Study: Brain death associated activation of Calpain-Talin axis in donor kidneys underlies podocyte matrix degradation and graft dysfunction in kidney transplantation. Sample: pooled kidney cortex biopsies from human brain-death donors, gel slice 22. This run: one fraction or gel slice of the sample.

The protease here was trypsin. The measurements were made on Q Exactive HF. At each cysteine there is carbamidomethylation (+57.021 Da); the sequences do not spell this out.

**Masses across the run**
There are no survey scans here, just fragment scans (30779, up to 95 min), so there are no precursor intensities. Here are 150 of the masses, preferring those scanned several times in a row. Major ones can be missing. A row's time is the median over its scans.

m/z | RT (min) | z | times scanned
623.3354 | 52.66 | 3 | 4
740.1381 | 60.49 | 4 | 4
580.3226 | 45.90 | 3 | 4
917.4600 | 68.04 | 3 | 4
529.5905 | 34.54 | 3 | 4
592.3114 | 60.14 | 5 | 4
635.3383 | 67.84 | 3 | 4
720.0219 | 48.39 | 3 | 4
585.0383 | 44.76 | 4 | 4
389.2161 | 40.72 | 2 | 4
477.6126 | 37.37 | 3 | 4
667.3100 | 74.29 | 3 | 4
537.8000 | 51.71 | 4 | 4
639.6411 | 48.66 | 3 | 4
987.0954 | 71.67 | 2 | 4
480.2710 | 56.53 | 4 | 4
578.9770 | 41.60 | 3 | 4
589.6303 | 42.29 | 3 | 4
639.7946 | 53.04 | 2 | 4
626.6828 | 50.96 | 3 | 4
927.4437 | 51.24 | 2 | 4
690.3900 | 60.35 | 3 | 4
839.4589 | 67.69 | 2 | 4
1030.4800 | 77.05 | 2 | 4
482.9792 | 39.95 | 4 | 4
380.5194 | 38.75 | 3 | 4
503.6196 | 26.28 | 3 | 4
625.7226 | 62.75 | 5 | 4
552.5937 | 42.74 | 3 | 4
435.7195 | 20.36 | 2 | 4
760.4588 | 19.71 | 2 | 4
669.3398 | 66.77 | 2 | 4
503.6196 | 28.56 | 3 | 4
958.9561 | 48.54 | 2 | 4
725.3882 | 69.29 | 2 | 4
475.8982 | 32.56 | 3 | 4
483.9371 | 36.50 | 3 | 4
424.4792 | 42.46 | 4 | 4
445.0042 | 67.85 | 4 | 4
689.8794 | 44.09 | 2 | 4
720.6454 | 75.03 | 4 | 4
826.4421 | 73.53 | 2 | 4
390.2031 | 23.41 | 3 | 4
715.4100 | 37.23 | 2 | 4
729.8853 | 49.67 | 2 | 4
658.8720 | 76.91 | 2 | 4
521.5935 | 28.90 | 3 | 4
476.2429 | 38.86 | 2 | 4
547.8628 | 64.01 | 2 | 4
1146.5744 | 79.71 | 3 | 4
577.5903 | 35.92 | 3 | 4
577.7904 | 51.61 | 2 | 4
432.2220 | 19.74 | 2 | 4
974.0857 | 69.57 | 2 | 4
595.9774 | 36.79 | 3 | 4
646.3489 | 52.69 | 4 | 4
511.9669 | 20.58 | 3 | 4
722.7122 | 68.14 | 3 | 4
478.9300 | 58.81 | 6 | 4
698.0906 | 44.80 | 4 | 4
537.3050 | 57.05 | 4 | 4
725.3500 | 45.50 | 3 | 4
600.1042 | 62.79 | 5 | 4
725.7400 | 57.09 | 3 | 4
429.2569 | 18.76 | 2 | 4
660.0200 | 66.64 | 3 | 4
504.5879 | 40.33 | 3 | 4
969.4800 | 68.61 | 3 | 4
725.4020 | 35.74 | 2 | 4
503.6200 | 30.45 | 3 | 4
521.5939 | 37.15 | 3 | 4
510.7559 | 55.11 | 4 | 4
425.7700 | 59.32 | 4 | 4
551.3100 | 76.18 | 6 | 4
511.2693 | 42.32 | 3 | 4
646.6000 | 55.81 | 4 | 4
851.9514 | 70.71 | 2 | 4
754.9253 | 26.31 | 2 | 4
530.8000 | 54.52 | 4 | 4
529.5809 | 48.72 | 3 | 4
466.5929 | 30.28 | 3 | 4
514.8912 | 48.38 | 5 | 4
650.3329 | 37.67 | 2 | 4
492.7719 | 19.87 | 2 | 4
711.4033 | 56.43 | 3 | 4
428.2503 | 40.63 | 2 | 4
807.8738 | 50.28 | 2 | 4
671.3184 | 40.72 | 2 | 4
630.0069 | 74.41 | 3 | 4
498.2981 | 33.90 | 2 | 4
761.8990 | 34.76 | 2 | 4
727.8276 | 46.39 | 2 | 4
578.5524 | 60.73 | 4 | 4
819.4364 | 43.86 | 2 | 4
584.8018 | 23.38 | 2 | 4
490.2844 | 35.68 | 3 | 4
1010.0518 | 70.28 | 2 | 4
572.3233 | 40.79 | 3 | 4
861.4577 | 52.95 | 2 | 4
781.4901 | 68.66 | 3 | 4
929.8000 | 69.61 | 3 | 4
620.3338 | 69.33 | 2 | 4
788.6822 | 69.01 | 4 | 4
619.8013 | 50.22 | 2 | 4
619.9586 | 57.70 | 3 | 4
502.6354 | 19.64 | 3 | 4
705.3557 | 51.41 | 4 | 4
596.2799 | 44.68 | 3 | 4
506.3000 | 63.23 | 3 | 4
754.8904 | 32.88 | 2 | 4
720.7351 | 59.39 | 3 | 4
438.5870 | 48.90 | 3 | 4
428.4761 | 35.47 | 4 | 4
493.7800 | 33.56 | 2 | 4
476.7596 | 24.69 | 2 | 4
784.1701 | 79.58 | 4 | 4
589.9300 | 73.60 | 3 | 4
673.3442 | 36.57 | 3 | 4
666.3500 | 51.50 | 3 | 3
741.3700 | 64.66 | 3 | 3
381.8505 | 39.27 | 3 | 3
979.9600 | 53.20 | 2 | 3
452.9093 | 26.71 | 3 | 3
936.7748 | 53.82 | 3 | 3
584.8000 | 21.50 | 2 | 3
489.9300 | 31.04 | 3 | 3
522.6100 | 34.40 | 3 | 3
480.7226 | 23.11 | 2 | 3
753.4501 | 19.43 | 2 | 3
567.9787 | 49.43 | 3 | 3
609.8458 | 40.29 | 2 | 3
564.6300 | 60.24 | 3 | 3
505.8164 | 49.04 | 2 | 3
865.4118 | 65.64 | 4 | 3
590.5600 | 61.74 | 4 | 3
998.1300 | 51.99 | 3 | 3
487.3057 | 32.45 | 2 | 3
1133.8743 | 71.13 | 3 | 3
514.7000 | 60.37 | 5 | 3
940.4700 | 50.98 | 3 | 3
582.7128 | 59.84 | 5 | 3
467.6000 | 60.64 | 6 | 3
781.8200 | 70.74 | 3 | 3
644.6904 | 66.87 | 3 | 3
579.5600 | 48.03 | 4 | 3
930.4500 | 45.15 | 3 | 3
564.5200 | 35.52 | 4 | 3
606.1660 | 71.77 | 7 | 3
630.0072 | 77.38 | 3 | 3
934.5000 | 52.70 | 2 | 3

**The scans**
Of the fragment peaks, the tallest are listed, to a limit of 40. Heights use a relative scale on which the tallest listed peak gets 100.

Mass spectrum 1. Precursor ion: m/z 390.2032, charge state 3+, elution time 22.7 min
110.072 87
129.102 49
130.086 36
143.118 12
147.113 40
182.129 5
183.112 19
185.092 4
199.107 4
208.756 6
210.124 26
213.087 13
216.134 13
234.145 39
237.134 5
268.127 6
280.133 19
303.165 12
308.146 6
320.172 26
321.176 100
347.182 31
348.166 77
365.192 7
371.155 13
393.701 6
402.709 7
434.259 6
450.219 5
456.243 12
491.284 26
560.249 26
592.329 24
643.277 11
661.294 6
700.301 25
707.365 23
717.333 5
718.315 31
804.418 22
Fragment annotation: y1 +K = 147.11, y2 +S = 234.15, y3 +S = 321.18, y4 +I = 434.26, y5 +G = 491.28, y6 +T = 592.33, y7 +D = 707.37, y8 +P = 804.42, y8++ = 402.71, b3 +QVH = 365.19, y1-H2O = 129.10, y1-NH3 = 130.09, y2-H2O = 216.13, y3-H2O = 303.17, y8-H2O++ = 393.70, b2-H2O = 210.12, b3-H2O = 347.18, b3-NH3 = 348.17, b5-NH3 = 560.25, b5-H2O++ = 280.13, b6-NH3 = 661.29, b7-H2O = 717.33, b7-NH3 = 718.32, internal PD-CO = 185.09, internal PD = 213.09, internal VH = 237.13, internal PDTG = 371.16, imm. H = 110.07
Interpretation: QVHPDTGISSK (prob. 99%)

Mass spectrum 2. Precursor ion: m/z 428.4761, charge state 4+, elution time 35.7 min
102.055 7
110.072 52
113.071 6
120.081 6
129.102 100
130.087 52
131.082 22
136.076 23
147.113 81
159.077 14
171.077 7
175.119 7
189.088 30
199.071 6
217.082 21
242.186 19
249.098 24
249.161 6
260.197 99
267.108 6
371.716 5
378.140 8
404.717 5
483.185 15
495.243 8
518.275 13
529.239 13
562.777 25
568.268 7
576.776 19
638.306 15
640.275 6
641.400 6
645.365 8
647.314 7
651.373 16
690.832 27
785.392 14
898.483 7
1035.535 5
Fragment annotation: y1 +K = 147.11, y2 +L = 260.20, y5 +YID = 651.37, y12+++ = 518.28, b2 +AS = 159.08, y1-H2O = 129.10, y1-NH3 = 130.09, y2-H2O = 242.19, y7-H2O = 898.48, a2 = 131.08, internal SE-CO = 189.09, internal SE-H2O = 199.07, internal SE = 217.08, internal EH-H2O = 249.10, internal EH = 267.11, internal SEEH = 483.19, internal HYID = 529.24, imm. E = 102.06, imm. H = 110.07, imm. Y = 136.08
Interpretation: ASEEHLKQHYIDLK (prob. 90%)

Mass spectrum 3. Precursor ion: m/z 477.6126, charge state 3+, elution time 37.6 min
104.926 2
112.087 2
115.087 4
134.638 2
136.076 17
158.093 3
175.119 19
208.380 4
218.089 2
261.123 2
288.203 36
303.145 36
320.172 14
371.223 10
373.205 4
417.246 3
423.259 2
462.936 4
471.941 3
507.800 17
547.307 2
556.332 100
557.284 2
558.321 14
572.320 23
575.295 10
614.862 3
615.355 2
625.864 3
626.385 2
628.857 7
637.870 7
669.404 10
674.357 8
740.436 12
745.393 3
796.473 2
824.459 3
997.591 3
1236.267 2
Fragment annotation: y1 +R = 175.12, y2 +I = 288.20, y3 +E = 417.25, y10++ = 556.33, y10+++ = 371.22, y11+++ +R = 423.26, b2 +YR = 320.17, b5 +PGT = 575.30, b6 +V = 674.36, b7 +A = 745.39, b7++ = 373.21, b9++ +LR = 507.80, b10++ +E = 572.32, b11++ +I = 628.86, y1-NH3 = 158.09, y5-NH3 = 669.40, y6-NH3 = 740.44, y9-NH3 = 997.59, y11-NH3++ = 625.86, b2-NH3 = 303.15, b5-H2O = 557.28, precursor-NH3+++ = 471.94, imm. R-NH3 = 112.09, imm. Y = 136.08
Interpretation: YRPGTVALREIR (prob. 99%)

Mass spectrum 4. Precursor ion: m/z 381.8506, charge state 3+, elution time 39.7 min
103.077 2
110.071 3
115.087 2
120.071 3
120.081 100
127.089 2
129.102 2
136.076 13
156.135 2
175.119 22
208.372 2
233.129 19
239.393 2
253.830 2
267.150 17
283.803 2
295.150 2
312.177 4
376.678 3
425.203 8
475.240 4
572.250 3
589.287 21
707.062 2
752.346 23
Fragment annotation: y1 +R = 175.12, y2 +H = 312.18, y3 +Y = 475.24, y4 +N = 589.29, y5 +Y = 752.35, y5++ = 376.68, y6++ +P = 425.20, y6+++ = 283.80, a2 = 267.15, imm. H = 110.07, imm. F = 120.08, imm. Y = 136.08
Interpretation: FFPYNYHR (prob. 99%)

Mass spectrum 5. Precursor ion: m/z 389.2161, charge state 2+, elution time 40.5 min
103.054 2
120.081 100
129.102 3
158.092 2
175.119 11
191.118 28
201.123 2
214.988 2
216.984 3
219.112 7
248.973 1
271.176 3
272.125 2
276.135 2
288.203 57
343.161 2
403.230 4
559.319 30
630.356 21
Fragment annotation: y1 +R = 175.12, y2 +I = 288.20, y3 +D = 403.23, y5 +GV = 559.32, y6 +A = 630.36, b2 +FA = 219.11, b3 +G = 276.14, y1-NH3 = 158.09, y2-NH3 = 271.18, a2 = 191.12, internal GVD = 272.13, internal AGVD = 343.16, imm. F = 120.08
Interpretation: FAGVDIR (prob. 99%)

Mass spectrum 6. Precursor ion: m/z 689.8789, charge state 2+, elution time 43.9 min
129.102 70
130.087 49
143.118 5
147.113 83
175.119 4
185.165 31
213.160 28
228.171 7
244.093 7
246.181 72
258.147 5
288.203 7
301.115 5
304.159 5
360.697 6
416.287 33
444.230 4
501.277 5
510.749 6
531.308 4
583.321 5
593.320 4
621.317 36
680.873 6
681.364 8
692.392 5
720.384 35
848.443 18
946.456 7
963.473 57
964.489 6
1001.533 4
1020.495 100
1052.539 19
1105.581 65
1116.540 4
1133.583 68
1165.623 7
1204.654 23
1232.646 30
Fragment annotation: y1 +K = 147.11, y2 +V = 246.18, y4 +GI = 416.29, y5 +D = 531.31, b5 = 621.32, b6 +V = 720.38, b6++ = 360.70, b7 +Q = 848.44, b8 +D = 963.47, b9 +G = 1020.50, b9++ = 510.75, b10 +I = 1133.58, b11 +V = 1232.65, y1-H2O = 129.10, y1-NH3 = 130.09, y2-H2O = 228.17, b10-NH3 = 1116.54, a5 = 593.32, a6 = 692.39, a10 = 1105.58, a11 = 1204.65, precursor-H2O++ = 680.87, precursor-NH3++ = 681.36, internal IV-CO = 185.17, internal IV = 213.16, internal QD = 244.09, internal QDG = 301.12
Interpretation: RFSMVVQDGIVK (prob. 99%)

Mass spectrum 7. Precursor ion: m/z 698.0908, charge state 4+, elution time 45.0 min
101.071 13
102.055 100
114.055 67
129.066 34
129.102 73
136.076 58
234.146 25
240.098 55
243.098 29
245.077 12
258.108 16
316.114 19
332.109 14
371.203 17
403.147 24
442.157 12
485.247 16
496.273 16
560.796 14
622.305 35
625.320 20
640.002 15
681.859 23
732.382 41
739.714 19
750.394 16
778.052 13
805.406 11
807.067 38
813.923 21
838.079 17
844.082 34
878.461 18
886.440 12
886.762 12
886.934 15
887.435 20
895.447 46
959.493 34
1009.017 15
Fragment annotation: y2 +SK = 234.15, y3 +H = 371.20, y4 +N = 485.25, y5 +H = 622.31, y6 +K = 750.39, y7 +Q = 878.46, y8++ +I = 496.27, y9++ +E = 560.80, y10++ +E = 625.32, y11++ +L = 681.86, y12++ +T = 732.38, y13++ +Y = 813.92, y14++ +Y = 895.45, y15++ +K = 959.49, y15+++ = 640.00, y16++ +V = 1009.02, y18+++ +EA = 739.71, y19+++ +D = 778.05, b1 +(+42.01)-A = 114.06, b2 +E = 243.10, y1-H2O = 129.10, y13-NH3++ = 805.41, y14-H2O++ = 886.44, y14-NH3++ = 886.93, internal EQ-H2O = 240.10, internal DE = 245.08, internal EQ = 258.11, internal DEA = 316.11, internal SDE = 332.11, internal SDEA = 403.15, imm. Q = 101.07, imm. E = 102.06, imm. Y = 136.08, y14-NH3++ iso1 = 887.44
Interpretation: (+42.01)-AEQSDEAVKYYTLEEIQKHNHSK (prob. 99%)

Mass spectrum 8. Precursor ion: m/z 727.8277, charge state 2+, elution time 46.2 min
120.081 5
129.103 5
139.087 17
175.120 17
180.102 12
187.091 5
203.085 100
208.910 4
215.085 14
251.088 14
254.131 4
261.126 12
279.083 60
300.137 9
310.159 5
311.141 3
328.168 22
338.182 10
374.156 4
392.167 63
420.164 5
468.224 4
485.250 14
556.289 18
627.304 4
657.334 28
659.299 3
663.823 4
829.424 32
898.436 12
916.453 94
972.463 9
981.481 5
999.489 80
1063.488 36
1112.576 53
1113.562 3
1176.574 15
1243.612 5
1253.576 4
Fragment annotation: y1 +R = 175.12, y2 +Y = 338.18, y3 +F = 485.25, y4 +A = 556.29, y5 +T = 657.33, y7 +TA = 829.42, y8 +S = 916.45, y9 +M(+15.99) = 1063.49, y10 +L = 1176.57, b2 +M(+15.99)M = 279.08, b3 +L = 392.17, y3-NH3 = 468.22, y8-H2O = 898.44, y9-CH4SO = 999.49, y10-CH4SO = 1112.58, y11-CH4SO = 1243.61, b2-CH4SO = 215.09, b3-CH4SO = 328.17, b3-H2O = 374.16, a2 = 251.09, internal LM(+15.99) = 261.13, internal FY = 311.14, imm. F = 120.08
Interpretation: M(+15.99)MLM(+15.99)STATAFYR (prob. 65%); MM(+15.99)LM(+15.99)STATAFYR (prob. 30%)
Localization is not certain.

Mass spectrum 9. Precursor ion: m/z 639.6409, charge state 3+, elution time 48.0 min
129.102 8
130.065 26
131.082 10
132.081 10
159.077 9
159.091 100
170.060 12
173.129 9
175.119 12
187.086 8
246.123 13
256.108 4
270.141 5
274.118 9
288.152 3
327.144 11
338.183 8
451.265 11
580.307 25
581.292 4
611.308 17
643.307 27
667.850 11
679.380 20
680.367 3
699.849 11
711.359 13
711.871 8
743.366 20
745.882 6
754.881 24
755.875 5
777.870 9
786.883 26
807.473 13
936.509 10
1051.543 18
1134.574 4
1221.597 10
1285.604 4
Fragment annotation: y1 +R = 175.12, y2 +Y = 338.18, y3 +L = 451.27, y4 +E = 580.31, y5 +V = 679.38, y6 +K = 807.47, y7 +E = 936.51, y8 +D = 1051.54, y10 +SM(+15.99) = 1285.60, y10++ = 643.31, y11++ +L = 699.85, y12++ +S = 743.37, y13++ +S = 786.88, b2 +AS = 159.08, y9-CH4SO = 1134.57, y10-CH4SO++ = 611.31, y11-CH4SO++ = 667.85, y13-CH4SO++ = 754.88, y13-H2O++ = 777.87, b3-H2O = 327.14, a2 = 131.08, internal SW-CO = 246.12, internal SW-H2O = 256.11, internal SW = 274.12, imm. W = 159.09
Interpretation: ASWSSLSM(+15.99)DEKVELYR (prob. 99%)

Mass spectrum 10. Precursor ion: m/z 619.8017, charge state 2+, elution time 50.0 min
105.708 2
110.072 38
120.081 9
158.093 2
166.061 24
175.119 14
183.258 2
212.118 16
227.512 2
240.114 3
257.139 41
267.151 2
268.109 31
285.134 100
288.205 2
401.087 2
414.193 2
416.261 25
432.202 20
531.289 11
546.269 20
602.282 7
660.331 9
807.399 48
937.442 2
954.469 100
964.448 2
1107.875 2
Fragment annotation: y1 +R = 175.12, y2 +L = 288.21, y3 +Q = 416.26, y4 +D = 531.29, y5 +E = 660.33, y6 +F = 807.40, y7 +F = 954.47, y8++ +H = 546.27, b2 +FH = 285.13, b3 +F = 432.20, y1-NH3 = 158.09, y7-NH3 = 937.44, b3-H2O = 414.19, a2 = 257.14, imm. H = 110.07, imm. F = 120.08
Interpretation: FHFFEDQLR (prob. 99%)

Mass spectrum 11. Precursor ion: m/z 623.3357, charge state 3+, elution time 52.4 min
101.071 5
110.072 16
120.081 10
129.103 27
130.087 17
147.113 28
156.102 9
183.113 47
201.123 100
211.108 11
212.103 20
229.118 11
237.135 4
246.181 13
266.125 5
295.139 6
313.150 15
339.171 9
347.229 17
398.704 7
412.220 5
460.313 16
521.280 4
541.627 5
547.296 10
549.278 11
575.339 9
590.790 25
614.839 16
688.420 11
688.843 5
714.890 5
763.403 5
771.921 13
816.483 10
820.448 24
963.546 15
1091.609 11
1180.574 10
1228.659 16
Fragment annotation: y1 +K = 147.11, y2 +V = 246.18, y3 +T = 347.23, y4 +I = 460.31, y5 +D = 575.34, y6 +L = 688.42, y7 +Q = 816.48, y8 +F = 963.55, y9 +Q = 1091.61, y10 +H = 1228.66, y10++ = 614.84, y12++ +TV = 714.89, y13++ +N = 771.92, y14++ +P = 820.45, y14+++ = 547.30, b2 +EV = 229.12, b10 = 1180.57, b10++ = 590.79, y1-H2O = 129.10, y1-NH3 = 130.09, y13-NH3++ = 763.40, b2-H2O = 211.11, a2 = 201.12, internal PN = 212.10, internal VH = 237.14, internal HQ = 266.13, internal PNT-H2O = 295.14, internal PNT = 313.15, internal VPNT = 412.22, internal PNTVH = 549.28, imm. Q = 101.07, imm. H = 110.07, imm. F = 120.08
Interpretation: EVPNTVHQFQLDITVK (prob. 99%)

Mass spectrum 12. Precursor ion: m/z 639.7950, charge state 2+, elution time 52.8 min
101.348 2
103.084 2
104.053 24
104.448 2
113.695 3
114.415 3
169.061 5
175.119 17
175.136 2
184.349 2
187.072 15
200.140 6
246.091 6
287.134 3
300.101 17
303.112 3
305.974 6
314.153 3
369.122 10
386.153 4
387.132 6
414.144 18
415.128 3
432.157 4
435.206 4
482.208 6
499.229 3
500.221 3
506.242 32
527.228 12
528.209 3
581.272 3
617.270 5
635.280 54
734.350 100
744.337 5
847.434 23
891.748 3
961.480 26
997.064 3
Fragment annotation: y1 +R = 175.12, y3 +ME = 435.21, y4 +A = 506.24, y5 +E = 635.28, y6 +V = 734.35, y7 +I = 847.43, y8 +N = 961.48, b2 +EG = 187.07, b4 +MN = 432.16, y2-NH3 = 287.13, y5-H2O = 617.27, b2-H2O = 169.06, b3-H2O = 300.10, b4-H2O = 414.14, b4-NH3 = 415.13, b5-H2O = 527.23, b5-NH3 = 528.21, internal MN = 246.09, internal GMN = 303.11, imm. M = 104.05
Interpretation: EGMNIVEAMER (prob. 99%)

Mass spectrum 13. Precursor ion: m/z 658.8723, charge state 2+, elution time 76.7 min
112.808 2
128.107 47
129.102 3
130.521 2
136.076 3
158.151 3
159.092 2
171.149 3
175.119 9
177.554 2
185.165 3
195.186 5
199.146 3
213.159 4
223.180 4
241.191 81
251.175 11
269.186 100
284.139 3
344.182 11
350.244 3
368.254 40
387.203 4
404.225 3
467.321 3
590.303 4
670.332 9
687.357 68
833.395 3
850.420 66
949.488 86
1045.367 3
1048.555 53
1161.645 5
Fragment annotation: y1 +R = 175.12, y3 +TQ = 404.23, y4 +W = 590.30, y5 +P = 687.36, y5++ = 344.18, y6 +Y = 850.42, y7 +V = 949.49, y8 +V = 1048.56, y9 +L = 1161.65, b2 +(+42.01)-LL = 269.19, b3 +V = 368.25, b4 +V = 467.32, y3-NH3 = 387.20, y5-NH3 = 670.33, y6-NH3 = 833.40, b2-H2O = 251.18, b3-H2O = 350.24, a1 = 128.11, a2 = 241.19, internal LV-CO = 185.17, internal LV = 213.16, internal PW = 284.14, imm. Y = 136.08, imm. W = 159.09
Interpretation: (+42.01)-LLVVYPWTQR (prob. 85%)

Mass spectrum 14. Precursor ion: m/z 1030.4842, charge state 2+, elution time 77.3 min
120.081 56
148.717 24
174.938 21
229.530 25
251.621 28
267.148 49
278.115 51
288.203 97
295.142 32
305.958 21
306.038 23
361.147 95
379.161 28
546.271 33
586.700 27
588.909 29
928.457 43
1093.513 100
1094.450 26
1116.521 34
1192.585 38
Fragment annotation: y2 +LR = 288.20, y9 = 1093.51, y10 +V = 1192.59, b2 +NY = 278.12, b3 +T = 379.16, b3-H2O = 361.15, imm. F = 120.08
Interpretation: NYTVQFDVGVEFEEDLR (prob. 90%)

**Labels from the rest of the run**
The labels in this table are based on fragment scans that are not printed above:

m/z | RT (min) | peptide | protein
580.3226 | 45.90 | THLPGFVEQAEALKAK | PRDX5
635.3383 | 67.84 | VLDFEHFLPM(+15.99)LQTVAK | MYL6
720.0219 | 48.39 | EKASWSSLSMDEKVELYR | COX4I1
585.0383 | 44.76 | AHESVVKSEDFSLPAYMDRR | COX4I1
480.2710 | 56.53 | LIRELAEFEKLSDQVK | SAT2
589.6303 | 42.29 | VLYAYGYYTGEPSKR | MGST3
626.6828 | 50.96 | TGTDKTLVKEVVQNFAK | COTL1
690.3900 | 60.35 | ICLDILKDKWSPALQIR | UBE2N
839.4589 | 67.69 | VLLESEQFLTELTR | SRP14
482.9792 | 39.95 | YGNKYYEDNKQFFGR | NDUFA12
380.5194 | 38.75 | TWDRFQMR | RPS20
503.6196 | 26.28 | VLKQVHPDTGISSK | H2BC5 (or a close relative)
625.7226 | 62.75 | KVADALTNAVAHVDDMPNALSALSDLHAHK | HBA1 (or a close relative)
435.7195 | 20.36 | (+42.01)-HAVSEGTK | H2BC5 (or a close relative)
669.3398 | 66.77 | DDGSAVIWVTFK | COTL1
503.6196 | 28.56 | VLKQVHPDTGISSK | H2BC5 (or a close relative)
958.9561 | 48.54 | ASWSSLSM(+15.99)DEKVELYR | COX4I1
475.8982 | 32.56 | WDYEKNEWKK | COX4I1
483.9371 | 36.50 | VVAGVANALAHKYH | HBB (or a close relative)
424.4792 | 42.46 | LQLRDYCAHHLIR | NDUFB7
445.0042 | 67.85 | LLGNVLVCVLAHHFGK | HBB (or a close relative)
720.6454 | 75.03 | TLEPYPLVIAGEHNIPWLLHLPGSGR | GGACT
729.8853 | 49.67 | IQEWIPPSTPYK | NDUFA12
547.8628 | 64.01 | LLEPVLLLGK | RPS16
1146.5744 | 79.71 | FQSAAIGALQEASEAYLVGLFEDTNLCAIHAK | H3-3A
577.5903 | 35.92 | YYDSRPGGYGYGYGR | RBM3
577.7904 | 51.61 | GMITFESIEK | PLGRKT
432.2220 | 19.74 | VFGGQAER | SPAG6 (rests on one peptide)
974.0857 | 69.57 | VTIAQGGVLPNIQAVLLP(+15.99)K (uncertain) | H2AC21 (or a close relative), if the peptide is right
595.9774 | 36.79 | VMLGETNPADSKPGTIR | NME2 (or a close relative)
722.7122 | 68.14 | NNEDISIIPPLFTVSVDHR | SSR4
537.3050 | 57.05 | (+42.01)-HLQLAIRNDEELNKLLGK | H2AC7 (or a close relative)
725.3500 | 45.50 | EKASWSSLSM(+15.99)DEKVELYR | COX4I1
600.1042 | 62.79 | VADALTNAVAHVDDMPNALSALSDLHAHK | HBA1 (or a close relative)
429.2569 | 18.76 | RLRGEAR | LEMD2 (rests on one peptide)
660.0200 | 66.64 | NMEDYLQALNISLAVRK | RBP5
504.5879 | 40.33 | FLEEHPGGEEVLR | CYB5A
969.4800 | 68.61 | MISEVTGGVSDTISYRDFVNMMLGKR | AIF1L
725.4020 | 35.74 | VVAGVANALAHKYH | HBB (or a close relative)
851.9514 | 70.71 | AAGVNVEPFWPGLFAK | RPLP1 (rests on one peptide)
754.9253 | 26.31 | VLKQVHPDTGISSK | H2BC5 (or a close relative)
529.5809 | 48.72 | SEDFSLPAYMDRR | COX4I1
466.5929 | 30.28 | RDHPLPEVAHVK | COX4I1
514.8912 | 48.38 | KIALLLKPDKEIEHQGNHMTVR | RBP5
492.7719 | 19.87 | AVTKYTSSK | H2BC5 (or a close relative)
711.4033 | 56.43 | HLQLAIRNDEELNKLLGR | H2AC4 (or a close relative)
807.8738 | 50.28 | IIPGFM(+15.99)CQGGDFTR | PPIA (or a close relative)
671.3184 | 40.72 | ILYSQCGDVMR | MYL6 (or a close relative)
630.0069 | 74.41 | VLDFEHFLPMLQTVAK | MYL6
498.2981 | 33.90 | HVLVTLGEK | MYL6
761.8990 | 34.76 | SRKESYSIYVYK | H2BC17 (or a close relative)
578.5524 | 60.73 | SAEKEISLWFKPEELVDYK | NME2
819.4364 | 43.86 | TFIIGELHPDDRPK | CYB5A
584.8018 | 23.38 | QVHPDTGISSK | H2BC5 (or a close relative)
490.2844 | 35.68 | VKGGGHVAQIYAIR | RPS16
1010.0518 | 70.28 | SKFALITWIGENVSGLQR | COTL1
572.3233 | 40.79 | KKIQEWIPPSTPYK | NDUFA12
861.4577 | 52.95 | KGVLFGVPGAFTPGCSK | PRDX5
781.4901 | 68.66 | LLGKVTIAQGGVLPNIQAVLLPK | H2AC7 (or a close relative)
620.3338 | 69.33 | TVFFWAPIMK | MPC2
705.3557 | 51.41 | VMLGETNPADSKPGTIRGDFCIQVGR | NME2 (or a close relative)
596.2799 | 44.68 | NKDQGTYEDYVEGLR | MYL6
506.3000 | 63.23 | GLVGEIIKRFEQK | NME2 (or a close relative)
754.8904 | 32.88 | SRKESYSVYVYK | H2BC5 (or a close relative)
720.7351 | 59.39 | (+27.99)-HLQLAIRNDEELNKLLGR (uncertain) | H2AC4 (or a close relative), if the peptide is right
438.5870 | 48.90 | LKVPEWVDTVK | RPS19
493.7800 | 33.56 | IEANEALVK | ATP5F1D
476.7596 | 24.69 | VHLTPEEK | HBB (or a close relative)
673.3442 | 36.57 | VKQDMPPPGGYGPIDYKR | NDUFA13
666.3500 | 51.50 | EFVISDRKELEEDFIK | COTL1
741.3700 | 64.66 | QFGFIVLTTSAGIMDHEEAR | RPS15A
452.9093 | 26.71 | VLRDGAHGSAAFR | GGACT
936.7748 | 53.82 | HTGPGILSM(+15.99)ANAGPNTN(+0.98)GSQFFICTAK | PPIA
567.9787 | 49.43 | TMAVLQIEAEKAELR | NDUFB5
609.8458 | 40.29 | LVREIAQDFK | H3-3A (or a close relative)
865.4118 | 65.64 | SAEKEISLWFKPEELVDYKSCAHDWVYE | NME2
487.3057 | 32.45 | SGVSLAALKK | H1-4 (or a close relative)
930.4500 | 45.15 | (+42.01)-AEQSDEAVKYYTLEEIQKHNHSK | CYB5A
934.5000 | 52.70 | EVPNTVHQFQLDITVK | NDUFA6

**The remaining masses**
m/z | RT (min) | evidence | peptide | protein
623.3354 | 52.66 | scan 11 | EVPNTVHQFQLDITVK | NDUFA6
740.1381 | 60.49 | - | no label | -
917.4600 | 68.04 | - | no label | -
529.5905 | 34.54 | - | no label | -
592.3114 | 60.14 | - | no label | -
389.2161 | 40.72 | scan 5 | FAGVDIR | RPS16
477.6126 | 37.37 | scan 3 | YRPGTVALREIR | H3-3A (or a close relative)
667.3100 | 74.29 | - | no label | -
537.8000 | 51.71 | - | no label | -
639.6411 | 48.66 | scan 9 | ASWSSLSM(+15.99)DEKVELYR | COX4I1
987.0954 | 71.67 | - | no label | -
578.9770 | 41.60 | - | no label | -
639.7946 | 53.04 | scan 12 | EGMNIVEAMER | PPIA
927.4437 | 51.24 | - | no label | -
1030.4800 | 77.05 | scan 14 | NYTVQFDVGVEFEEDLR | RBP5
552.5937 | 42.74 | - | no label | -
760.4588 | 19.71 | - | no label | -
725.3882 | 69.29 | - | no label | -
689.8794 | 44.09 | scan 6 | RFSMVVQDGIVK | PRDX5
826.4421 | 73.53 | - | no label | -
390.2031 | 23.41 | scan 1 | QVHPDTGISSK | H2BC5 (or a close relative)
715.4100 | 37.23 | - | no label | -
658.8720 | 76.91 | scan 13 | (+42.01)-LLVVYPWTQR | HBB (or a close relative)
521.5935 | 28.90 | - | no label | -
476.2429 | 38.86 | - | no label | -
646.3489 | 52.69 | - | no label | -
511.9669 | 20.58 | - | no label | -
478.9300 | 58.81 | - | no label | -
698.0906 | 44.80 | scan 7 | (+42.01)-AEQSDEAVKYYTLEEIQKHNHSK | CYB5A
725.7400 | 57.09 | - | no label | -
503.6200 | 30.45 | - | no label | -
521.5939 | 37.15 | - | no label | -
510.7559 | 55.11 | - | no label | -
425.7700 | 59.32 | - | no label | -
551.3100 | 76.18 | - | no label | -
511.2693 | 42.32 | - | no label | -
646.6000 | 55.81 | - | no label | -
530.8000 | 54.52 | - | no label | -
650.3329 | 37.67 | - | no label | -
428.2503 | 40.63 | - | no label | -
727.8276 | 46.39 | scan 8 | M(+15.99)MLM(+15.99)STATAFYR (site uncertain) | MGST1
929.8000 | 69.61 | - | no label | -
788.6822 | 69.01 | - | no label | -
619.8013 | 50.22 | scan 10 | FHFFEDQLR | OCIAD2
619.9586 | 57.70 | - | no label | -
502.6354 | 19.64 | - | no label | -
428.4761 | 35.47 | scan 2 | ASEEHLKQHYIDLK | NME2 (or a close relative)
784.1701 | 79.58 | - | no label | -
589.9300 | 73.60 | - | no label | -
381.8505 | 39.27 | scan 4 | FFPYNYHR | PDZD11
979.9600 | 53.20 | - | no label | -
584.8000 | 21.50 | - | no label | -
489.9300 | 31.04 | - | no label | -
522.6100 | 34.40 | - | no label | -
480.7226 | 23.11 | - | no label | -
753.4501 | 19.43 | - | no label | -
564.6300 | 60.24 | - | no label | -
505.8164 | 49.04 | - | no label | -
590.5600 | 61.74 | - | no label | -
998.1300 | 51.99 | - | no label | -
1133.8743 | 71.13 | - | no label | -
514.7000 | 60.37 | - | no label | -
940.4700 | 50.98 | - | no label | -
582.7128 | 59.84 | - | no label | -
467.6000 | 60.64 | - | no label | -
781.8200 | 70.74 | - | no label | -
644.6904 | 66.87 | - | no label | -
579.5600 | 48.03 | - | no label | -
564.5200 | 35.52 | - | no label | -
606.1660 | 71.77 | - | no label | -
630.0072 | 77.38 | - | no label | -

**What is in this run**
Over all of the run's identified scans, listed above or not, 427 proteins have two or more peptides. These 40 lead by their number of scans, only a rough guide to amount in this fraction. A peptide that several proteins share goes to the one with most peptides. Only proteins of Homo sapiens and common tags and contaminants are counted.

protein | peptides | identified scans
Histone H2B type 1-D (H2BC5, P58876) | 22 | 189
Peptidyl-prolyl cis-trans isomerase A (PPIA, P62937) | 17 | 165
Histone H3.3 (H3-3A, P84243) | 26 | 143
Cytochrome c oxidase subunit 4 isoform 1, mitochondrial (COX4I1, P13073) | 25 | 136
Histone H2A type 1-D (H2AC7, P20671) (or a close relative) | 8 | 123
Hemoglobin subunit beta (HBB, P68871) | 22 | 122
Nucleoside diphosphate kinase B (NME2, P22392) | 25 | 96
Histone H2A type 2-B (H2AC21, Q8IUE6) | 19 | 82
Histone H2A type 1-B/E (H2AC4, P04908) (or a close relative) | 3 | 81
Hemoglobin subunit alpha (HBA1, P69905) | 11 | 74
Myosin light polypeptide 6 (MYL6, P60660) | 20 | 68
Cytochrome b5 (CYB5A, P00167) | 12 | 67
ATP synthase F(1) complex subunit delta, mitochondrial (ATP5F1D, P30049) | 8 | 67
NADH dehydrogenase [ubiquinone] 1 alpha subcomplex subunit 12 (NDUFA12, Q9UI09) | 20 | 60
Peroxiredoxin-5, mitochondrial (PRDX5, P30044) | 20 | 60
Retinol-binding protein 5 (RBP5, P82980) | 16 | 58
Glutathione S-transferase 3, mitochondrial (MGST3, O14880) | 9 | 52
Small ribosomal subunit protein uS9 (RPS16, P62249) | 21 | 51
NADH dehydrogenase [ubiquinone] 1 alpha subcomplex subunit 13 (NDUFA13, Q9P0J0) | 16 | 47
Small ribosomal subunit protein eS19 (RPS19, P39019) | 22 | 43
Coactosin-like protein (COTL1, Q14019) | 19 | 42
Superoxide dismutase [Cu-Zn] (SOD1, P00441) | 14 | 42
OCIA domain-containing protein 2 (OCIAD2, Q56VL3) | 12 | 35
Adenosine 5'-monophosphoramidase HINT2 (HINT2, Q9BX68) | 12 | 35
Large ribosomal subunit protein uL14 (RPL23, P62829) | 14 | 34
Small ribosomal subunit protein uS8 (RPS15A, P62244) | 16 | 33
Microsomal glutathione S-transferase 1 (MGST1, P10620) | 10 | 32
Acyl-coenzyme A thioesterase 13 (ACOT13, Q9NPJ3) | 11 | 31
Small ribosomal subunit protein uS11 (RPS14, P62263) | 11 | 31
Mitochondrial fission 1 protein (FIS1, Q9Y3D6) | 16 | 29
Gamma-glutamylaminecyclotransferase (GGACT, Q9BVM4) | 11 | 29
NADH dehydrogenase [ubiquinone] 1 beta subcomplex subunit 5, mitochondrial (NDUFB5, O43674) | 10 | 28
Histone H1.4 (H1-4, P10412) | 13 | 27
Histone H2A.Z (H2AZ1, P0C0S5) (or a close relative) | 5 | 27
Thialysine N-epsilon-acetyltransferase (SAT2, Q96F10) | 15 | 26
Single-stranded DNA-binding protein, mitochondrial (SSBP1, Q04837) | 14 | 26
Signal recognition particle 14 kDa protein (SRP14, P37108) | 12 | 26
Actin, cytoplasmic 2 (ACTG1, P63261) | 19 | 25
Protein FAM162A (FAM162A, Q96A26) | 13 | 25
Small ribosomal subunit protein uS10 (RPS20, P60866) | 13 | 24